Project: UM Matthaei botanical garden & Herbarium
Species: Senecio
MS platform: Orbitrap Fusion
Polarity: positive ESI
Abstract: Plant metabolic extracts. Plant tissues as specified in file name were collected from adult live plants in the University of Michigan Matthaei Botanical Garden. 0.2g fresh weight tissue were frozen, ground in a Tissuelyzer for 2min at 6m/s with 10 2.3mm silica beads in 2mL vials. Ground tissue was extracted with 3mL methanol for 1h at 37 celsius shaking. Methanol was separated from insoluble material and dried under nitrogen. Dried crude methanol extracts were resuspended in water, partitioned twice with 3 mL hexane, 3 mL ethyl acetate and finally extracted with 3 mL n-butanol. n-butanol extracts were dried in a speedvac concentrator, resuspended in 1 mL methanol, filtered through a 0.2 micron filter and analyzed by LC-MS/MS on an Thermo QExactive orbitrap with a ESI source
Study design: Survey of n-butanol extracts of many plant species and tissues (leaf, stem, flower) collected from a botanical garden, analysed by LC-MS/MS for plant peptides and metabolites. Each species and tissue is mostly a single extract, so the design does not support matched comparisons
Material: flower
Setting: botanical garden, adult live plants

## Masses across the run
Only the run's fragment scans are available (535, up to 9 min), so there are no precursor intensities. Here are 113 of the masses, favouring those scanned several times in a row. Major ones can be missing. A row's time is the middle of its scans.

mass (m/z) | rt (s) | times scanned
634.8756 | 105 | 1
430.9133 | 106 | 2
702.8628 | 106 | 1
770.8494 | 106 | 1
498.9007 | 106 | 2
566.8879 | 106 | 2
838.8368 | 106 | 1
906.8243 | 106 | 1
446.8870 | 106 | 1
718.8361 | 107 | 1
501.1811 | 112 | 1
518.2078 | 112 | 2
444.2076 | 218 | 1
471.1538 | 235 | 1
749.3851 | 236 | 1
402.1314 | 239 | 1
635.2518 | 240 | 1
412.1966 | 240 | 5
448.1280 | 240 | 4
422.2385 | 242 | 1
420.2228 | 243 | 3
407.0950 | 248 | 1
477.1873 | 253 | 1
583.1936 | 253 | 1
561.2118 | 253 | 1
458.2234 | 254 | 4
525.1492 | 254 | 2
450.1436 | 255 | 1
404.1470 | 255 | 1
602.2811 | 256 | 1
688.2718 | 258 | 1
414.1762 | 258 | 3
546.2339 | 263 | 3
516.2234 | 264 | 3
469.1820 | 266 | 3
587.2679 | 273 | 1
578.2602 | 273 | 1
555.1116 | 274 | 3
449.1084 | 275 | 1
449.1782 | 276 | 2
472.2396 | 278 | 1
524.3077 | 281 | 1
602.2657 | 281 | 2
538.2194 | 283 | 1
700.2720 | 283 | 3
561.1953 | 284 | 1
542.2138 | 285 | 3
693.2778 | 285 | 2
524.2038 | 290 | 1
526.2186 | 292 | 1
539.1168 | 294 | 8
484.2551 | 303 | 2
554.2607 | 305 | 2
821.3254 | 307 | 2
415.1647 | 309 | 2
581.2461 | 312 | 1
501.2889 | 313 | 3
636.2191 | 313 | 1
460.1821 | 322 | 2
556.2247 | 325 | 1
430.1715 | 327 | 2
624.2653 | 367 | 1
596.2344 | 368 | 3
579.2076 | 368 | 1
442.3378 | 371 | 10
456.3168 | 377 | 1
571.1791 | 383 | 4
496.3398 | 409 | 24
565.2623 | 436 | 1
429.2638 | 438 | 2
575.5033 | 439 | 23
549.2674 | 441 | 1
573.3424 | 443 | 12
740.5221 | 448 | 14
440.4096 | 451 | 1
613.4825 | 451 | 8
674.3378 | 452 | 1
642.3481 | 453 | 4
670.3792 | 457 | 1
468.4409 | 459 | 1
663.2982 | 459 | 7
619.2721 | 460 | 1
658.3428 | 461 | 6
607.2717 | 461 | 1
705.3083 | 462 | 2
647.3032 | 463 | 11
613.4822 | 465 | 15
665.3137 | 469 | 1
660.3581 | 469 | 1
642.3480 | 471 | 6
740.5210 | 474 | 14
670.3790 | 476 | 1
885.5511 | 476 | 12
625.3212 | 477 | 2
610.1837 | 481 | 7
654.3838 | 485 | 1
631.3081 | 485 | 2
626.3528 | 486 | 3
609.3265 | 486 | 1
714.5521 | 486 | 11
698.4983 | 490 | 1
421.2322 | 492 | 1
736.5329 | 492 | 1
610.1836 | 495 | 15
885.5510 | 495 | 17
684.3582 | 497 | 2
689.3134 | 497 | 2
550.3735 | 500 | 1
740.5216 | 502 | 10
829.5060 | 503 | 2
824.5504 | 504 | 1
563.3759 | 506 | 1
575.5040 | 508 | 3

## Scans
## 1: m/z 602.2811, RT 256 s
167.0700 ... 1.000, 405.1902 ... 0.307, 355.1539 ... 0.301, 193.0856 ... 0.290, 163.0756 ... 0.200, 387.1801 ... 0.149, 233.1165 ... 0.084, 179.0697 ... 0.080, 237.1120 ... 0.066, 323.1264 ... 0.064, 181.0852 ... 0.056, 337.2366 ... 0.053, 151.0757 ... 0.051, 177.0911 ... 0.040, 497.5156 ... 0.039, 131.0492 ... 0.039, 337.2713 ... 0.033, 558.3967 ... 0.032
[M+NH4]+ of C28H40O13; a weak lead is COc1cc(CC(CO)C(COC2OC(CO)C(O)C(O)C2O)Cc2cc(OC)c(O)c(OC)c2)cc(OC)c1O or something close to it.
Fragment ions:
  m/z 151.0757 C9H11O2+
  m/z 163.0756 C10H11O2+
  m/z 167.0700 C9H11O3+
  m/z 177.0911 C11H13O2+
  m/z 179.0697 C10H11O3+
  m/z 181.0852 C10H13O3+
  m/z 193.0856 C11H13O3+
  m/z 233.1165 C14H17O3+
  m/z 237.1120 C13H17O4+
  m/z 323.1264 C20H19O4+
  m/z 337.2366 C20H33O4+
  m/z 405.1902 C22H29O7+
Candidates for C28H40O13 [M+NH4]+, with the chance of each:
  COc1cc(CC(CO)C(COC2OC(CO)C(O)C(O)C2O)Cc2cc(OC)c(O)c(OC)c2)cc(OC)c1O, p=0.23
  COCC(Cc1cc(OC)c(O)c(OC)c1)C(COC1OC(CO)C(O)C(O)C1O)Cc1cc(O)c(O)c(OC)c1, p=0.04
  COc1cc(CC(CO)C(CO)Cc2cc(OC)c(OC3OC(CO)C(O)C(O)C3O)c(OC)c2)cc(OC)c1O, p=0.03
  something else, p=0.70

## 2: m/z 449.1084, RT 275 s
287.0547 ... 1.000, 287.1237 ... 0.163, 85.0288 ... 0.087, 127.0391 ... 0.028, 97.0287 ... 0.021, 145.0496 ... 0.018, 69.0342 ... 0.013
Putatively Kaempferol-3-O-glucoside (C21H20O11, [M+H]+): O=c1c(OC2OC(CO)C(O)C(O)C2O)c(-c2ccc(O)cc2)oc2cc(O)cc(O)c12 Alternative with the same formula: Kaempferol-4'-glucoside (O=c1c(O)c(-c2ccc(OC3OC(CO)C(O)C(O)C3O)cc2)oc2cc(O)cc(O)c12).
Fragment ions:
  m/z 69.0342 C4H5O+
  m/z 85.0288 C4H5O2+
  m/z 97.0287 C5H5O2+
  m/z 127.0391 C6H7O3+
  m/z 145.0496 C6H9O4+
  m/z 287.0547 C15H11O6+

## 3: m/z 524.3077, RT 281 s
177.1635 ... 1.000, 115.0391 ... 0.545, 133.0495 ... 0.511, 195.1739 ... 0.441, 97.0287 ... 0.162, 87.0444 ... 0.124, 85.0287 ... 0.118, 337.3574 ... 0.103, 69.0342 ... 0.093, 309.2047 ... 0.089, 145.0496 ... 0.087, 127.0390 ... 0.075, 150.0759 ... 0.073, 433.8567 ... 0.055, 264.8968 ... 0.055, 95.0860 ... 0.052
C24H42O11, [M+NH4]+, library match (level 2). SMILES C1(O)C(COC2OCC(O)(CO)C2O)OC(OC2CC(C)C(C=CC(C)O)C(C)(C)C2)C(O)C1O No standard was run, so an isomer is possible.
Fragment ions:
  m/z 85.0287 C4H5O2+
  m/z 87.0444 C4H7O2+
  m/z 97.0287 C5H5O2+
  m/z 115.0391 C5H7O3+
  m/z 127.0390 C6H7O3+
  m/z 133.0495 C5H9O4+
  m/z 145.0496 C6H9O4+
  m/z 150.0759 C5H12NO4+
  m/z 177.1635 C13H21+
  m/z 195.1739 C13H23O+

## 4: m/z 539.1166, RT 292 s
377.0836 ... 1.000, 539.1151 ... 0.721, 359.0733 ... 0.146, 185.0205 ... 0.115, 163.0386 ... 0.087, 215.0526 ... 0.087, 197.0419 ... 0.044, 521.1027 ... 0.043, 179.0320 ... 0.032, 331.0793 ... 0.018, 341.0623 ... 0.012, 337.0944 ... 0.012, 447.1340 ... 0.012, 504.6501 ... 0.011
[M+Na]+, C25H24O12, O=C(C=Cc1ccc(O)c(O)c1)OC1CC(O)(C(=O)O)CC(OC(=O)C=Cc2ccc(O)c(O)c2)C1O, Isochlorogenic acid A [level 2].
Fragment ions:
  m/z 163.0386 C9H7O3+ caffeoyl acylium
  m/z 179.0320 C7H8NaO4+
  m/z 185.0205 C9H6NaO3+
  m/z 197.0419 C7H10NaO5+
  m/z 215.0526 C7H12NaO6+
  m/z 331.0793 C15H16NaO7+
  m/z 359.0733 C16H16NaO8+
  m/z 377.0836 C16H18NaO9+
  m/z 539.1151 C25H24NaO12+ precursor

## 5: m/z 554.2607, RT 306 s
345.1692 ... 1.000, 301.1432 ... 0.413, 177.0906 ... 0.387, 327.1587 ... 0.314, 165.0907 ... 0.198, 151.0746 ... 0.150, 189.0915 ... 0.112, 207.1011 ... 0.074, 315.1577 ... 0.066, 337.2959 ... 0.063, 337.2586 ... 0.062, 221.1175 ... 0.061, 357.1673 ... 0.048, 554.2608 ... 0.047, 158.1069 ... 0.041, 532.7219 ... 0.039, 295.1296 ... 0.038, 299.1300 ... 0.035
[M+NH4]+ of C27H36O11; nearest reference COc1ccc(C2Oc3c(OC)cc(CCCO)cc3C2COC2OC(CO)C(O)C(O)C2O)cc1OC, or a close isomer.
Fragment ions:
  m/z 151.0746 C9H11O2+
  m/z 165.0907 C10H13O2+
  m/z 177.0906 C11H13O2+
  m/z 189.0915 C12H13O2+
  m/z 207.1011 C12H15O3+
  m/z 301.1432 C18H21O4+
  m/z 327.1587 C20H23O4+
  m/z 345.1692 C20H25O5+
  m/z 554.2608 C27H40NO11+ precursor

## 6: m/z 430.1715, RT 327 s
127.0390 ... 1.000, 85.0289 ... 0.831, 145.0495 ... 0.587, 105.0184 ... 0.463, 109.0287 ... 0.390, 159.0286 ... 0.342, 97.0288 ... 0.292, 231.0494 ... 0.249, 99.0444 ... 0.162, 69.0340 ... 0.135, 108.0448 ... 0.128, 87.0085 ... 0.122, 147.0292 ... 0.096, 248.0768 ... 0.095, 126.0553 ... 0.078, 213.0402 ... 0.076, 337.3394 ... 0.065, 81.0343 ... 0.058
[M+NH4]+ of C19H24O10; a weak lead is C=CCc1ccc(OC2OC(COC(=O)CC(=O)O)C(O)C(O)C2O)c(OC)c1 or something close to it.
Fragment ions:
  m/z 69.0340 C4H5O+
  m/z 81.0343 C5H5O+
  m/z 85.0289 C4H5O2+
  m/z 87.0085 C3H3O3+
  m/z 97.0288 C5H5O2+
  m/z 99.0444 C5H7O2+
  m/z 105.0184 C3H5O4+
  m/z 109.0287 C6H5O2+
  m/z 127.0390 C6H7O3+
  m/z 145.0495 C6H9O4+
  m/z 147.0292 C5H7O5+
  m/z 159.0286 C6H7O5+
  m/z 213.0402 C9H9O6+
  m/z 231.0494 C9H11O7+
  m/z 248.0768 C9H14NO7+
Candidates for C19H24O10 [M+NH4]+, with the chance of each:
  C=CCc1ccc(OC2OC(COC(=O)CC(=O)O)C(O)C(O)C2O)c(OC)c1, p=0.26
  something else, p=0.74

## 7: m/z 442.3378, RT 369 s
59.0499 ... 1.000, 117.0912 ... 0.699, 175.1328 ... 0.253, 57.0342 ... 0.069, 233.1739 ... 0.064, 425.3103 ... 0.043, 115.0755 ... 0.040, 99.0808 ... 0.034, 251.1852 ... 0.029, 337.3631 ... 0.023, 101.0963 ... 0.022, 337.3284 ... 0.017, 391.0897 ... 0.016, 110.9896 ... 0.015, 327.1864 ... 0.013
Likely PPG (7), CC(O)COC(C)COC(C)COC(C)COC(C)COC(C)COC(C)CO (C21H44O8, [M+NH4]+). Likely class: Organooxygen compounds.
Fragment ions:
  m/z 57.0342 C3H5O+
  m/z 59.0499 C3H7O+
  m/z 117.0912 C6H13O2+
  m/z 175.1328 C9H19O3+
  m/z 233.1739 C12H25O4+
  m/z 425.3103 C21H45O8+ loss of NH3
Candidates for C21H44O8 [M+NH4]+, with the chance of each:
  PPG (7), CC(O)COC(C)COC(C)COC(C)COC(C)COC(C)COC(C)CO, p=0.86
  CC(O)COCC(C)OCC(C)OCC(C)OCC(C)OCC(C)OCC(C)O, p=0.03
  something else, p=0.11

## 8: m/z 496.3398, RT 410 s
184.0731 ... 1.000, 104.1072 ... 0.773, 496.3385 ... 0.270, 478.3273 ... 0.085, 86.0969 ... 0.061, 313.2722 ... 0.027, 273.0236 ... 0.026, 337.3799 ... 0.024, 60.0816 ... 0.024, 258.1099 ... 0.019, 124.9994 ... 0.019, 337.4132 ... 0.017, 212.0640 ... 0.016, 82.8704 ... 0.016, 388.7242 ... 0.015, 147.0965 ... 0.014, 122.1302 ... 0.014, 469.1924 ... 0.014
Lipid: LPC 16:0 (C24H50NO7P, [M+H]+). The spectrum gives chain length, not branching or attachment site.
Fragment ions:
  m/z 86.0969 C5H12N+
  m/z 104.1072 C5H14NO+
  m/z 184.0731 C5H15NO4P+
  m/z 478.3273 C24H49NO6P+ loss of H2O
  m/z 496.3385 C24H51NO7P+ precursor

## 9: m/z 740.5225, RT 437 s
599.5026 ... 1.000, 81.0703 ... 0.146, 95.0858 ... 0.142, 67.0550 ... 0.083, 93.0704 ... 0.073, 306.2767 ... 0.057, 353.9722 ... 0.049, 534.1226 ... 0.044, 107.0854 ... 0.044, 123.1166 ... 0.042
[M+H]+ of PE 36:4, C41H74NO8P (rule-based lipid annotation).
Fragment ions:
  m/z 67.0550 C5H7+
  m/z 81.0703 C6H9+
  m/z 93.0704 C7H9+
  m/z 95.0858 C7H11+
  m/z 107.0854 C8H11+
  m/z 123.1166 C9H15+
  m/z 599.5026 C39H67O4+

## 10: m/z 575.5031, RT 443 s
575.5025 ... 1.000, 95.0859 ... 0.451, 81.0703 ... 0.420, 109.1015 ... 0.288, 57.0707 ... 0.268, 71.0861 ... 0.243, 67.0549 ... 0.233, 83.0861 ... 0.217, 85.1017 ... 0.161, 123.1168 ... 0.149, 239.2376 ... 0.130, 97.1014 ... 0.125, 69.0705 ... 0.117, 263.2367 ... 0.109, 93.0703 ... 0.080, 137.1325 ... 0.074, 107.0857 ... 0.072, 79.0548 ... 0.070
Ion C37H67O4+, likely [M+H-H2O]+ of C37H68O5; structure open. Likely class: Glycerolipids.
Fragment ions:
  m/z 57.0707 C4H9+
  m/z 67.0549 C5H7+
  m/z 69.0705 C5H9+
  m/z 71.0861 C5H11+
  m/z 79.0548 C6H7+
  m/z 81.0703 C6H9+
  m/z 83.0861 C6H11+
  m/z 85.1017 C6H13+
  m/z 93.0703 C7H9+
  m/z 95.0859 C7H11+
  m/z 97.1014 C7H13+
  m/z 107.0857 C8H11+
  m/z 109.1015 C8H13+
  m/z 123.1168 C9H15+
  m/z 137.1325 C10H17+
  m/z 239.2376 C16H31O+
  m/z 263.2367 C18H31O+
  m/z 575.5025 C37H67O4+ precursor

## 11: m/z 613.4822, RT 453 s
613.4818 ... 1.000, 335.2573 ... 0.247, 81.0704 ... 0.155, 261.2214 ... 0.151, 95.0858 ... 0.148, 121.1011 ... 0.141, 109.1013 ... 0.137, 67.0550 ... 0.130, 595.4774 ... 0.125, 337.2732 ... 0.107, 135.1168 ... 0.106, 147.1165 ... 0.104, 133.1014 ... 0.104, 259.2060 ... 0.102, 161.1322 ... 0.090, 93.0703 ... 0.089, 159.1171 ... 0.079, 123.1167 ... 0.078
Ion C39H65O5+, likely [M+H]+ of C39H64O5; structure open.
Fragment ions:
  m/z 67.0550 C5H7+
  m/z 81.0704 C6H9+
  m/z 93.0703 C7H9+
  m/z 95.0858 C7H11+
  m/z 109.1013 C8H13+
  m/z 121.1011 C9H13+
  m/z 123.1167 C9H15+
  m/z 133.1014 C10H13+
  m/z 135.1168 C10H15+
  m/z 147.1165 C11H15+
  m/z 159.1171 C12H15+
  m/z 161.1322 C12H17+
  m/z 259.2060 C18H27O+
  m/z 261.2214 C18H29O+
  m/z 335.2573 C21H35O3+
  m/z 337.2732 C21H37O3+
  m/z 613.4818 C39H65O5+ precursor

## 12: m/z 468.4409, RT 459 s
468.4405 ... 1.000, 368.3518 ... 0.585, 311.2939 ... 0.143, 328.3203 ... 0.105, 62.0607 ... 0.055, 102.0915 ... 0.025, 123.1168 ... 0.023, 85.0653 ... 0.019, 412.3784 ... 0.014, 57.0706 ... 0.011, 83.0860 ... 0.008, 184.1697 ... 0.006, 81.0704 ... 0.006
[M+H]+ of C29H57NO3; probably CCCCCCCCCCCCCCCCCC(=O)OCCN1C(C)(C)CC(O)CC1(C)C or a near isomer.
Fragment ions:
  m/z 62.0607 C2H8NO+
  m/z 102.0915 C5H12NO+
  m/z 311.2939 C20H39O2+
  m/z 328.3203 C20H42NO2+
  m/z 368.3518 C23H46NO2+
  m/z 468.4405 C29H58NO3+ precursor

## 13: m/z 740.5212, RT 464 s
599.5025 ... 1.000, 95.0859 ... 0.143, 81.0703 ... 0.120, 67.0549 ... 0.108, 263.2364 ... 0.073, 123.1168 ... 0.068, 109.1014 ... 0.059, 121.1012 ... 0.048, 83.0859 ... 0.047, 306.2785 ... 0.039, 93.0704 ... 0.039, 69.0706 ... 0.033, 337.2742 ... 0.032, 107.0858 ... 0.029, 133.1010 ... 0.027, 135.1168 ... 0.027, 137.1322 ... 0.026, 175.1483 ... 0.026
[M+H]+ of PE 36:4, C41H74NO8P (rule-based lipid annotation).
Fragment ions:
  m/z 67.0549 C5H7+
  m/z 81.0703 C6H9+
  m/z 83.0859 C6H11+
  m/z 95.0859 C7H11+
  m/z 109.1014 C8H13+
  m/z 121.1012 C9H13+
  m/z 123.1168 C9H15+
  m/z 263.2364 C18H31O+
  m/z 599.5025 C39H67O4+

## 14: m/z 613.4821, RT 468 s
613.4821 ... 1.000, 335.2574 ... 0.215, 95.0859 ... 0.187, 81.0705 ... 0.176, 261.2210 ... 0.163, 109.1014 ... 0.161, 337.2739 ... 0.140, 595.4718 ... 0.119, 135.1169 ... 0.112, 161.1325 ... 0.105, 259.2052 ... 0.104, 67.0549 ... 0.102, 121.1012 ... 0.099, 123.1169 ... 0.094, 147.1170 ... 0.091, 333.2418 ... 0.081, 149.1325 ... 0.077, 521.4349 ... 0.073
Ion C39H65O5+, likely [M+H]+ of C39H64O5; structure open. Likely class: Glycerolipids.
Fragment ions:
  m/z 67.0549 C5H7+
  m/z 81.0705 C6H9+
  m/z 95.0859 C7H11+
  m/z 109.1014 C8H13+
  m/z 121.1012 C9H13+
  m/z 123.1169 C9H15+
  m/z 135.1169 C10H15+
  m/z 147.1170 C11H15+
  m/z 149.1325 C11H17+
  m/z 161.1325 C12H17+
  m/z 259.2052 C18H27O+
  m/z 261.2210 C18H29O+
  m/z 333.2418 C21H33O3+
  m/z 335.2574 C21H35O3+
  m/z 337.2739 C21H37O3+
  m/z 521.4349 C36H57O2+ loss of C3H8O3
  m/z 595.4718 C39H63O4+ loss of H2O
  m/z 613.4821 C39H65O5+ precursor

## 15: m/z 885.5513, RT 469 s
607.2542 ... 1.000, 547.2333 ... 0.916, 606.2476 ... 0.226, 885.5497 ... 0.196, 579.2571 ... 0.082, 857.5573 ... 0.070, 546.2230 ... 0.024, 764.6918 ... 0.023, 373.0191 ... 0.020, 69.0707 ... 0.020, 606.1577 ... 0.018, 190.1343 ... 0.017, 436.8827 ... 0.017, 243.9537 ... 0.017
[M+H]+ of C55H72N4O6; a weak lead is Pheophytin-b, C=Cc1c(C)c2cc3nc(c4c5[nH]c(cc6nc(cc1[nH]2)C(C=O)=C6CC)c(C)c5C(=O)C4C(=O)OC)C(CCC(=O)OCC=C(C)CCCC(C)CCCC(C)CCCC(C)C)C3C or something close to it.
Fragment ions:
  m/z 547.2333 C33H31N4O4+
  m/z 606.2476 C35H34N4O6+•
  m/z 607.2542 C35H35N4O6+
  m/z 857.5573 C54H73N4O5+ loss of CO
  m/z 885.5497 C55H73N4O6+ precursor

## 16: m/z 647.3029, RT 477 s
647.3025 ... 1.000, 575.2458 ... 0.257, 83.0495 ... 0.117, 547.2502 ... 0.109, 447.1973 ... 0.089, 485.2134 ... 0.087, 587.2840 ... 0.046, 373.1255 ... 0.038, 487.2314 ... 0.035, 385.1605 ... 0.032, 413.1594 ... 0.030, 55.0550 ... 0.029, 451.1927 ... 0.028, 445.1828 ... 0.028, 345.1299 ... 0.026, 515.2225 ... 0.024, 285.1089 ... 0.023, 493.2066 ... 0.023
Ion C32H48NaO12+, likely [M+Na]+ of C32H48O12; structure open.
Fragment ions:
  m/z 55.0550 C4H7+
  m/z 83.0495 C5H7O+
  m/z 285.1089 C15H18NaO4+
  m/z 345.1299 C17H22NaO6+
  m/z 373.1255 C18H22NaO7+
  m/z 413.1594 C21H26NaO7+
  m/z 445.1828 C22H30NaO8+
  m/z 447.1973 C22H32NaO8+
  m/z 451.1927 C21H32NaO9+
  m/z 485.2134 C25H34NaO8+
  m/z 547.2502 C27H40NaO10+
  m/z 575.2458 C28H40NaO11+ loss of C4H8O
  m/z 587.2840 C30H44NaO10+ loss of C2H4O2
  m/z 647.3025 C32H48NaO12+ precursor

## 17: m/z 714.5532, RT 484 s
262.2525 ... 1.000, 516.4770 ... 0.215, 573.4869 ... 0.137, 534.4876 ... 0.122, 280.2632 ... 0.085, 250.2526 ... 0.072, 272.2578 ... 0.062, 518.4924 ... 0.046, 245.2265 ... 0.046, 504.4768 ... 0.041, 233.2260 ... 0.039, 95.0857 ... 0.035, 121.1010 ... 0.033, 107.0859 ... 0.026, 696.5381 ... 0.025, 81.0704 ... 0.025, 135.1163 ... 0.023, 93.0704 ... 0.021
Tentatively the lipid HexCer 34:2;O3 (C40H75NO9, [M+H]+).
Fragment ions:
  m/z 245.2265 C18H29+
  m/z 250.2526 C17H32N+
  m/z 262.2525 C18H32N+
  m/z 272.2578 C16H34NO2+
  m/z 280.2632 C18H34NO+
  m/z 504.4768 C33H62NO2+
  m/z 516.4770 C34H62NO2+
  m/z 518.4924 C34H64NO2+
  m/z 534.4876 C34H64NO3+
  m/z 573.4869 C37H65O4+

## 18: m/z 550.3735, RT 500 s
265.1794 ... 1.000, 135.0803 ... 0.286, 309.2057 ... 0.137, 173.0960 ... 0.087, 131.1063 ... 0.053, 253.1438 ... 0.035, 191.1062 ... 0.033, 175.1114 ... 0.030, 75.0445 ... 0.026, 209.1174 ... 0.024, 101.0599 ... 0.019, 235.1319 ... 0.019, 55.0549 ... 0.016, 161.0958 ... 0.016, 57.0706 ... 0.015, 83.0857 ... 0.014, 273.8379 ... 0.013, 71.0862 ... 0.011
Tentatively CCCCOCCOCC(O)COc1ccc(C(C)(C)c2ccc(OCC(O)COCCCC)cc2)cc1 (C31H48O7, [M+NH4]+). Likely class: Benzene and substituted derivatives.
Fragment ions:
  m/z 131.1063 C7H15O2+
  m/z 135.0803 C9H11O+
  m/z 173.0960 C12H13O+
  m/z 265.1794 C16H25O3+
  m/z 309.2057 C18H29O4+
Candidates for C31H48O7 [M+NH4]+, with the chance of each:
  CCCCOCCOCC(O)COc1ccc(C(C)(C)c2ccc(OCC(O)COCCCC)cc2)cc1, p=0.65
  CC(C)COCCOCC(O)COc1ccc(C(C)(C)c2ccc(OCC(O)COCC(C)C)cc2)cc1 (in silico), p=0.03
  something else, p=0.32

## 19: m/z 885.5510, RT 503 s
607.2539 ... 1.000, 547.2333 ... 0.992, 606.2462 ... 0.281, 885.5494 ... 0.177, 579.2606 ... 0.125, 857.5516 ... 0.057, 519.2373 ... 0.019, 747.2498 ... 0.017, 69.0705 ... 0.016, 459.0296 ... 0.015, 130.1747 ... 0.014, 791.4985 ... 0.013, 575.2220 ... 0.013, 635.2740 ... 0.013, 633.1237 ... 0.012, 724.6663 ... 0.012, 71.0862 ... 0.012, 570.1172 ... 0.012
[M+H]+ of C55H72N4O6; a weak lead is Pheophytin-b, C=Cc1c(C)c2cc3nc(c4c5[nH]c(cc6nc(cc1[nH]2)C(C=O)=C6CC)c(C)c5C(=O)C4C(=O)OC)C(CCC(=O)OCC=C(C)CCCC(C)CCCC(C)CCCC(C)C)C3C or something close to it. Likely class: Tetrapyrroles and derivatives.
Fragment ions:
  m/z 547.2333 C33H31N4O4+
  m/z 579.2606 C34H35N4O5+
  m/z 606.2462 C35H34N4O6+•
  m/z 607.2539 C35H35N4O6+
  m/z 885.5494 C55H73N4O6+ precursor

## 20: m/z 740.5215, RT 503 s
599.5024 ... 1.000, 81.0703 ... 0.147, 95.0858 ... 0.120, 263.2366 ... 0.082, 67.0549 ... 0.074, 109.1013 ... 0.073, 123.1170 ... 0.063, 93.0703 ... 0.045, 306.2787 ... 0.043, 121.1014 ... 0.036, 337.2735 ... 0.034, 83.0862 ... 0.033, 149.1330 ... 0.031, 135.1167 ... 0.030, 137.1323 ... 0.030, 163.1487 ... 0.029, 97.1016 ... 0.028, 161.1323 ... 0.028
Level 3: PE 36:4 | C41H74NO8P | [M+H]+.
Fragment ions:
  m/z 67.0549 C5H7+
  m/z 81.0703 C6H9+
  m/z 93.0703 C7H9+
  m/z 95.0858 C7H11+
  m/z 109.1013 C8H13+
  m/z 123.1170 C9H15+
  m/z 263.2366 C18H31O+
  m/z 306.2787 C20H36NO+
  m/z 599.5024 C39H67O4+

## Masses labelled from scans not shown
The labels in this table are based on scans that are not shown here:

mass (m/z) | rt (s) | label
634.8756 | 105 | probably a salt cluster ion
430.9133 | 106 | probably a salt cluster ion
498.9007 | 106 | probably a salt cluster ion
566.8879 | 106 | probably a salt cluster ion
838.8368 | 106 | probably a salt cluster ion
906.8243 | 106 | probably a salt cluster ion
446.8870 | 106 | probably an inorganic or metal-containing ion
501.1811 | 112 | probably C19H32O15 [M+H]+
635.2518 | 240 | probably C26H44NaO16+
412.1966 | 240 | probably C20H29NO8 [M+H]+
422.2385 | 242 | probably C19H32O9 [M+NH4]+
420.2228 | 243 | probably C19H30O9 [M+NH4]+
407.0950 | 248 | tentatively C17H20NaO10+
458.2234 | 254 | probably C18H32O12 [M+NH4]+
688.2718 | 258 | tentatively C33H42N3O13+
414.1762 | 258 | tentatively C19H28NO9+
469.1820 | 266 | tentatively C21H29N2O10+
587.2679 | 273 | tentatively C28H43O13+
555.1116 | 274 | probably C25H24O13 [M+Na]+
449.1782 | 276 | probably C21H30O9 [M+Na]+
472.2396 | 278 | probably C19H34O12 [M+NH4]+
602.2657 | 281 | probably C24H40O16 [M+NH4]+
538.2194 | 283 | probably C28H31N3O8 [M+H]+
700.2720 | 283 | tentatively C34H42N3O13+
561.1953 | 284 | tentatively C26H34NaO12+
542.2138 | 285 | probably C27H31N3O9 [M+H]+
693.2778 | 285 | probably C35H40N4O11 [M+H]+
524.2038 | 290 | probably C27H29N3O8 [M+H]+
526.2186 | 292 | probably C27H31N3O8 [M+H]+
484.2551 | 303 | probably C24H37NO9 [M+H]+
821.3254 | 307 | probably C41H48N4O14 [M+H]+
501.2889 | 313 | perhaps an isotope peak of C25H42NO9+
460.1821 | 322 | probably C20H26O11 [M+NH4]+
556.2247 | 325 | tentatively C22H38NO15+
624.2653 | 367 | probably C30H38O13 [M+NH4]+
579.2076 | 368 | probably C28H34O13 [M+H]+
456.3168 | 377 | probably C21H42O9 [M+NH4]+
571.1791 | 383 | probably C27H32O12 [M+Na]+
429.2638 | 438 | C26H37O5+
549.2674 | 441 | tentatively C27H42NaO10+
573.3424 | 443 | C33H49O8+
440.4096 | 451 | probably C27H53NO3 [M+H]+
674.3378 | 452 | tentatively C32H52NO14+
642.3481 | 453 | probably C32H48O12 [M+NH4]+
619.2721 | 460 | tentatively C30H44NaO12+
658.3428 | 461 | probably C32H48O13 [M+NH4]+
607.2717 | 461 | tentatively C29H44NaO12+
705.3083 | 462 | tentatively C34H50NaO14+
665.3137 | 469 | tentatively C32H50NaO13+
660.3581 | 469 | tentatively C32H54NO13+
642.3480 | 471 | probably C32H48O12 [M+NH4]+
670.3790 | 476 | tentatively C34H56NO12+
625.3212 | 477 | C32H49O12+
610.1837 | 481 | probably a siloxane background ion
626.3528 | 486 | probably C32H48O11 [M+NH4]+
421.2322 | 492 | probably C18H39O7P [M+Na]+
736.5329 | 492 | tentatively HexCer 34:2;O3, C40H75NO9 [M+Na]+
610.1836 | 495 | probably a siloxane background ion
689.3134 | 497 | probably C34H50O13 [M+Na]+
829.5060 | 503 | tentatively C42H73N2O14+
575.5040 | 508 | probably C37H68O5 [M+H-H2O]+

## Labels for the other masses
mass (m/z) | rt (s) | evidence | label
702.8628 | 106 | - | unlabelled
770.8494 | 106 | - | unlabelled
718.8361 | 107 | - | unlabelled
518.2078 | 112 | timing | probably [M+NH4]+ of the molecule that gives 501.1811 (C19H32O15)
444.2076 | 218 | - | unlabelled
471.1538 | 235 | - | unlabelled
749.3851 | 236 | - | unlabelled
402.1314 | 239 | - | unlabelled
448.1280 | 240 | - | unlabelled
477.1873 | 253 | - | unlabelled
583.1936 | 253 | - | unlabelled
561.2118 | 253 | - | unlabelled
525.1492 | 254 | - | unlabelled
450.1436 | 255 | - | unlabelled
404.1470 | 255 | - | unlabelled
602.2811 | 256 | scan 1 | tentatively COc1cc(CC(CO)C(COC2OC(CO)C(O)C(O)C2O)Cc2cc(OC)c(O)c(OC)c2)cc(OC)c1O or an isomer, C28H40O13 [M+NH4]+
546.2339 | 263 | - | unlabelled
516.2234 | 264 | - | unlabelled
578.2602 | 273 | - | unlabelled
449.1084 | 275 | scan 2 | putatively Kaempferol-3-O-glucoside or an isomer, C21H20O11 [M+H]+
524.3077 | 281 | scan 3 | putatively CC(O)C=CC1C(C)CC(OC2OC(COC3OCC(O)(CO)C3O)C(O)C(O)C2O)CC1(C)C or an isomer, C24H42O11 [M+NH4]+
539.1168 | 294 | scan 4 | putatively Isochlorogenic acid A, C25H24O12 [M+Na]+
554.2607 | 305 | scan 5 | tentatively COc1ccc(C2Oc3c(OC)cc(CCCO)cc3C2COC2OC(CO)C(O)C(O)C2O)cc1OC or an isomer, C27H36O11 [M+NH4]+
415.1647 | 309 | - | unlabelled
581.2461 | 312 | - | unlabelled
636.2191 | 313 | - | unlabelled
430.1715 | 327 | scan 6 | tentatively C=CCc1ccc(OC2OC(COC(=O)CC(=O)O)C(O)C(O)C2O)c(OC)c1 or an isomer, C19H24O10 [M+NH4]+
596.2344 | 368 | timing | probably [M+NH4]+ of the molecule that gives 579.2076 (C28H34O13)
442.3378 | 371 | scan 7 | likely PPG (7), C21H44O8 [M+NH4]+, usually a lab contaminant
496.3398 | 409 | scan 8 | LPC 16:0, C24H50NO7P [M+H]+
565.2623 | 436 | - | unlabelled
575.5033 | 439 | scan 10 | probably C37H68O5 [M+H-H2O]+
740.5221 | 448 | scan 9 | PE 36:4, C41H74NO8P [M+H]+
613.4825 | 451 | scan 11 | probably C39H64O5 [M+H]+
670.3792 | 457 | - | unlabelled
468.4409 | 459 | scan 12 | likely CCCCCCCCCCCCCCCCCC(=O)OCCN1C(C)(C)CC(O)CC1(C)C or an isomer, C29H57NO3 [M+H]+, usually a lab contaminant
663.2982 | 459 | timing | probably [M+Na]+ of the molecule that gives 658.3428 (C32H48O13)
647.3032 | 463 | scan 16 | probably C32H48O12 [M+Na]+
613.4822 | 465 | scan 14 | probably C39H64O5 [M+H]+
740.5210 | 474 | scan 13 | PE 36:4, C41H74NO8P [M+H]+
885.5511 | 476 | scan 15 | tentatively Pheophytin-b or an isomer, C55H72N4O6 [M+H]+
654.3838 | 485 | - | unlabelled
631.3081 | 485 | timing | probably [M+Na]+ of the molecule that gives 626.3528 (C32H48O11)
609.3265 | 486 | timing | probably [M+H]+ of the molecule that gives 626.3528 (C32H48O11)
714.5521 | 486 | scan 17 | tentatively HexCer 34:2;O3, C40H75NO9 [M+H]+
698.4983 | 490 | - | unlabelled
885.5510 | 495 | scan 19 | tentatively Pheophytin-b or an isomer, C55H72N4O6 [M+H]+
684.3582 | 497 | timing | probably [M+NH4]+ of the molecule that gives 689.3134 (C34H50O13)
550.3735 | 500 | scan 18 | tentatively CCCCOCCOCC(O)COc1ccc(C(C)(C)c2ccc(OCC(O)COCCCC)cc2)cc1, C31H48O7 [M+NH4]+, usually a lab contaminant
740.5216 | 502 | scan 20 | PE 36:4, C41H74NO8P [M+H]+
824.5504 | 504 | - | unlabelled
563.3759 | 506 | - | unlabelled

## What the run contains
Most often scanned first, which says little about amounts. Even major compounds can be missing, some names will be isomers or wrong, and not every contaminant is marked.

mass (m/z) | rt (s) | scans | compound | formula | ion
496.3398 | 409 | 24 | LPC 16:0 | C24H50NO7P | [M+H]+
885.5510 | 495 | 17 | tentatively Pheophytin-b or an isomer | C55H72N4O6 | [M+H]+
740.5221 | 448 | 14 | PE 36:4 | C41H74NO8P | [M+H]+
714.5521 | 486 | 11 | tentatively HexCer 34:2;O3 | C40H75NO9 | [M+H]+
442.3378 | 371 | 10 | likely PPG (7), usually a lab contaminant | C21H44O8 | [M+NH4]+
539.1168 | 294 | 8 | putatively Isochlorogenic acid A | C25H24O12 | [M+Na]+
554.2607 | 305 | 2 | tentatively COc1ccc(C2Oc3c(OC)cc(CCCO)cc3C2COC2OC(CO)C(O)C(O)C2O)cc1OC or an isomer | C27H36O11 | [M+NH4]+
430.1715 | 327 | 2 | tentatively C=CCc1ccc(OC2OC(COC(=O)CC(=O)O)C(O)C(O)C2O)c(OC)c1 or an isomer | C19H24O10 | [M+NH4]+
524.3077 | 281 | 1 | putatively CC(O)C=CC1C(C)CC(OC2OC(COC3OCC(O)(CO)C3O)C(O)C(O)C2O)CC1(C)C or an isomer | C24H42O11 | [M+NH4]+
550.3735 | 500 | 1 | tentatively CCCCOCCOCC(O)COc1ccc(C(C)(C)c2ccc(OCC(O)COCCCC)cc2)cc1, usually a lab contaminant | C31H48O7 | [M+NH4]+
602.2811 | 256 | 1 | tentatively COc1cc(CC(CO)C(COC2OC(CO)C(O)C(O)C2O)Cc2cc(OC)c(O)c(OC)c2)cc(OC)c1O or an isomer | C28H40O13 | [M+NH4]+
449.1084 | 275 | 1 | putatively Kaempferol-3-O-glucoside or an isomer | C21H20O11 | [M+H]+
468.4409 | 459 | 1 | likely CCCCCCCCCCCCCCCCCC(=O)OCCN1C(C)(C)CC(O)CC1(C)C or an isomer, usually a lab contaminant | C29H57NO3 | [M+H]+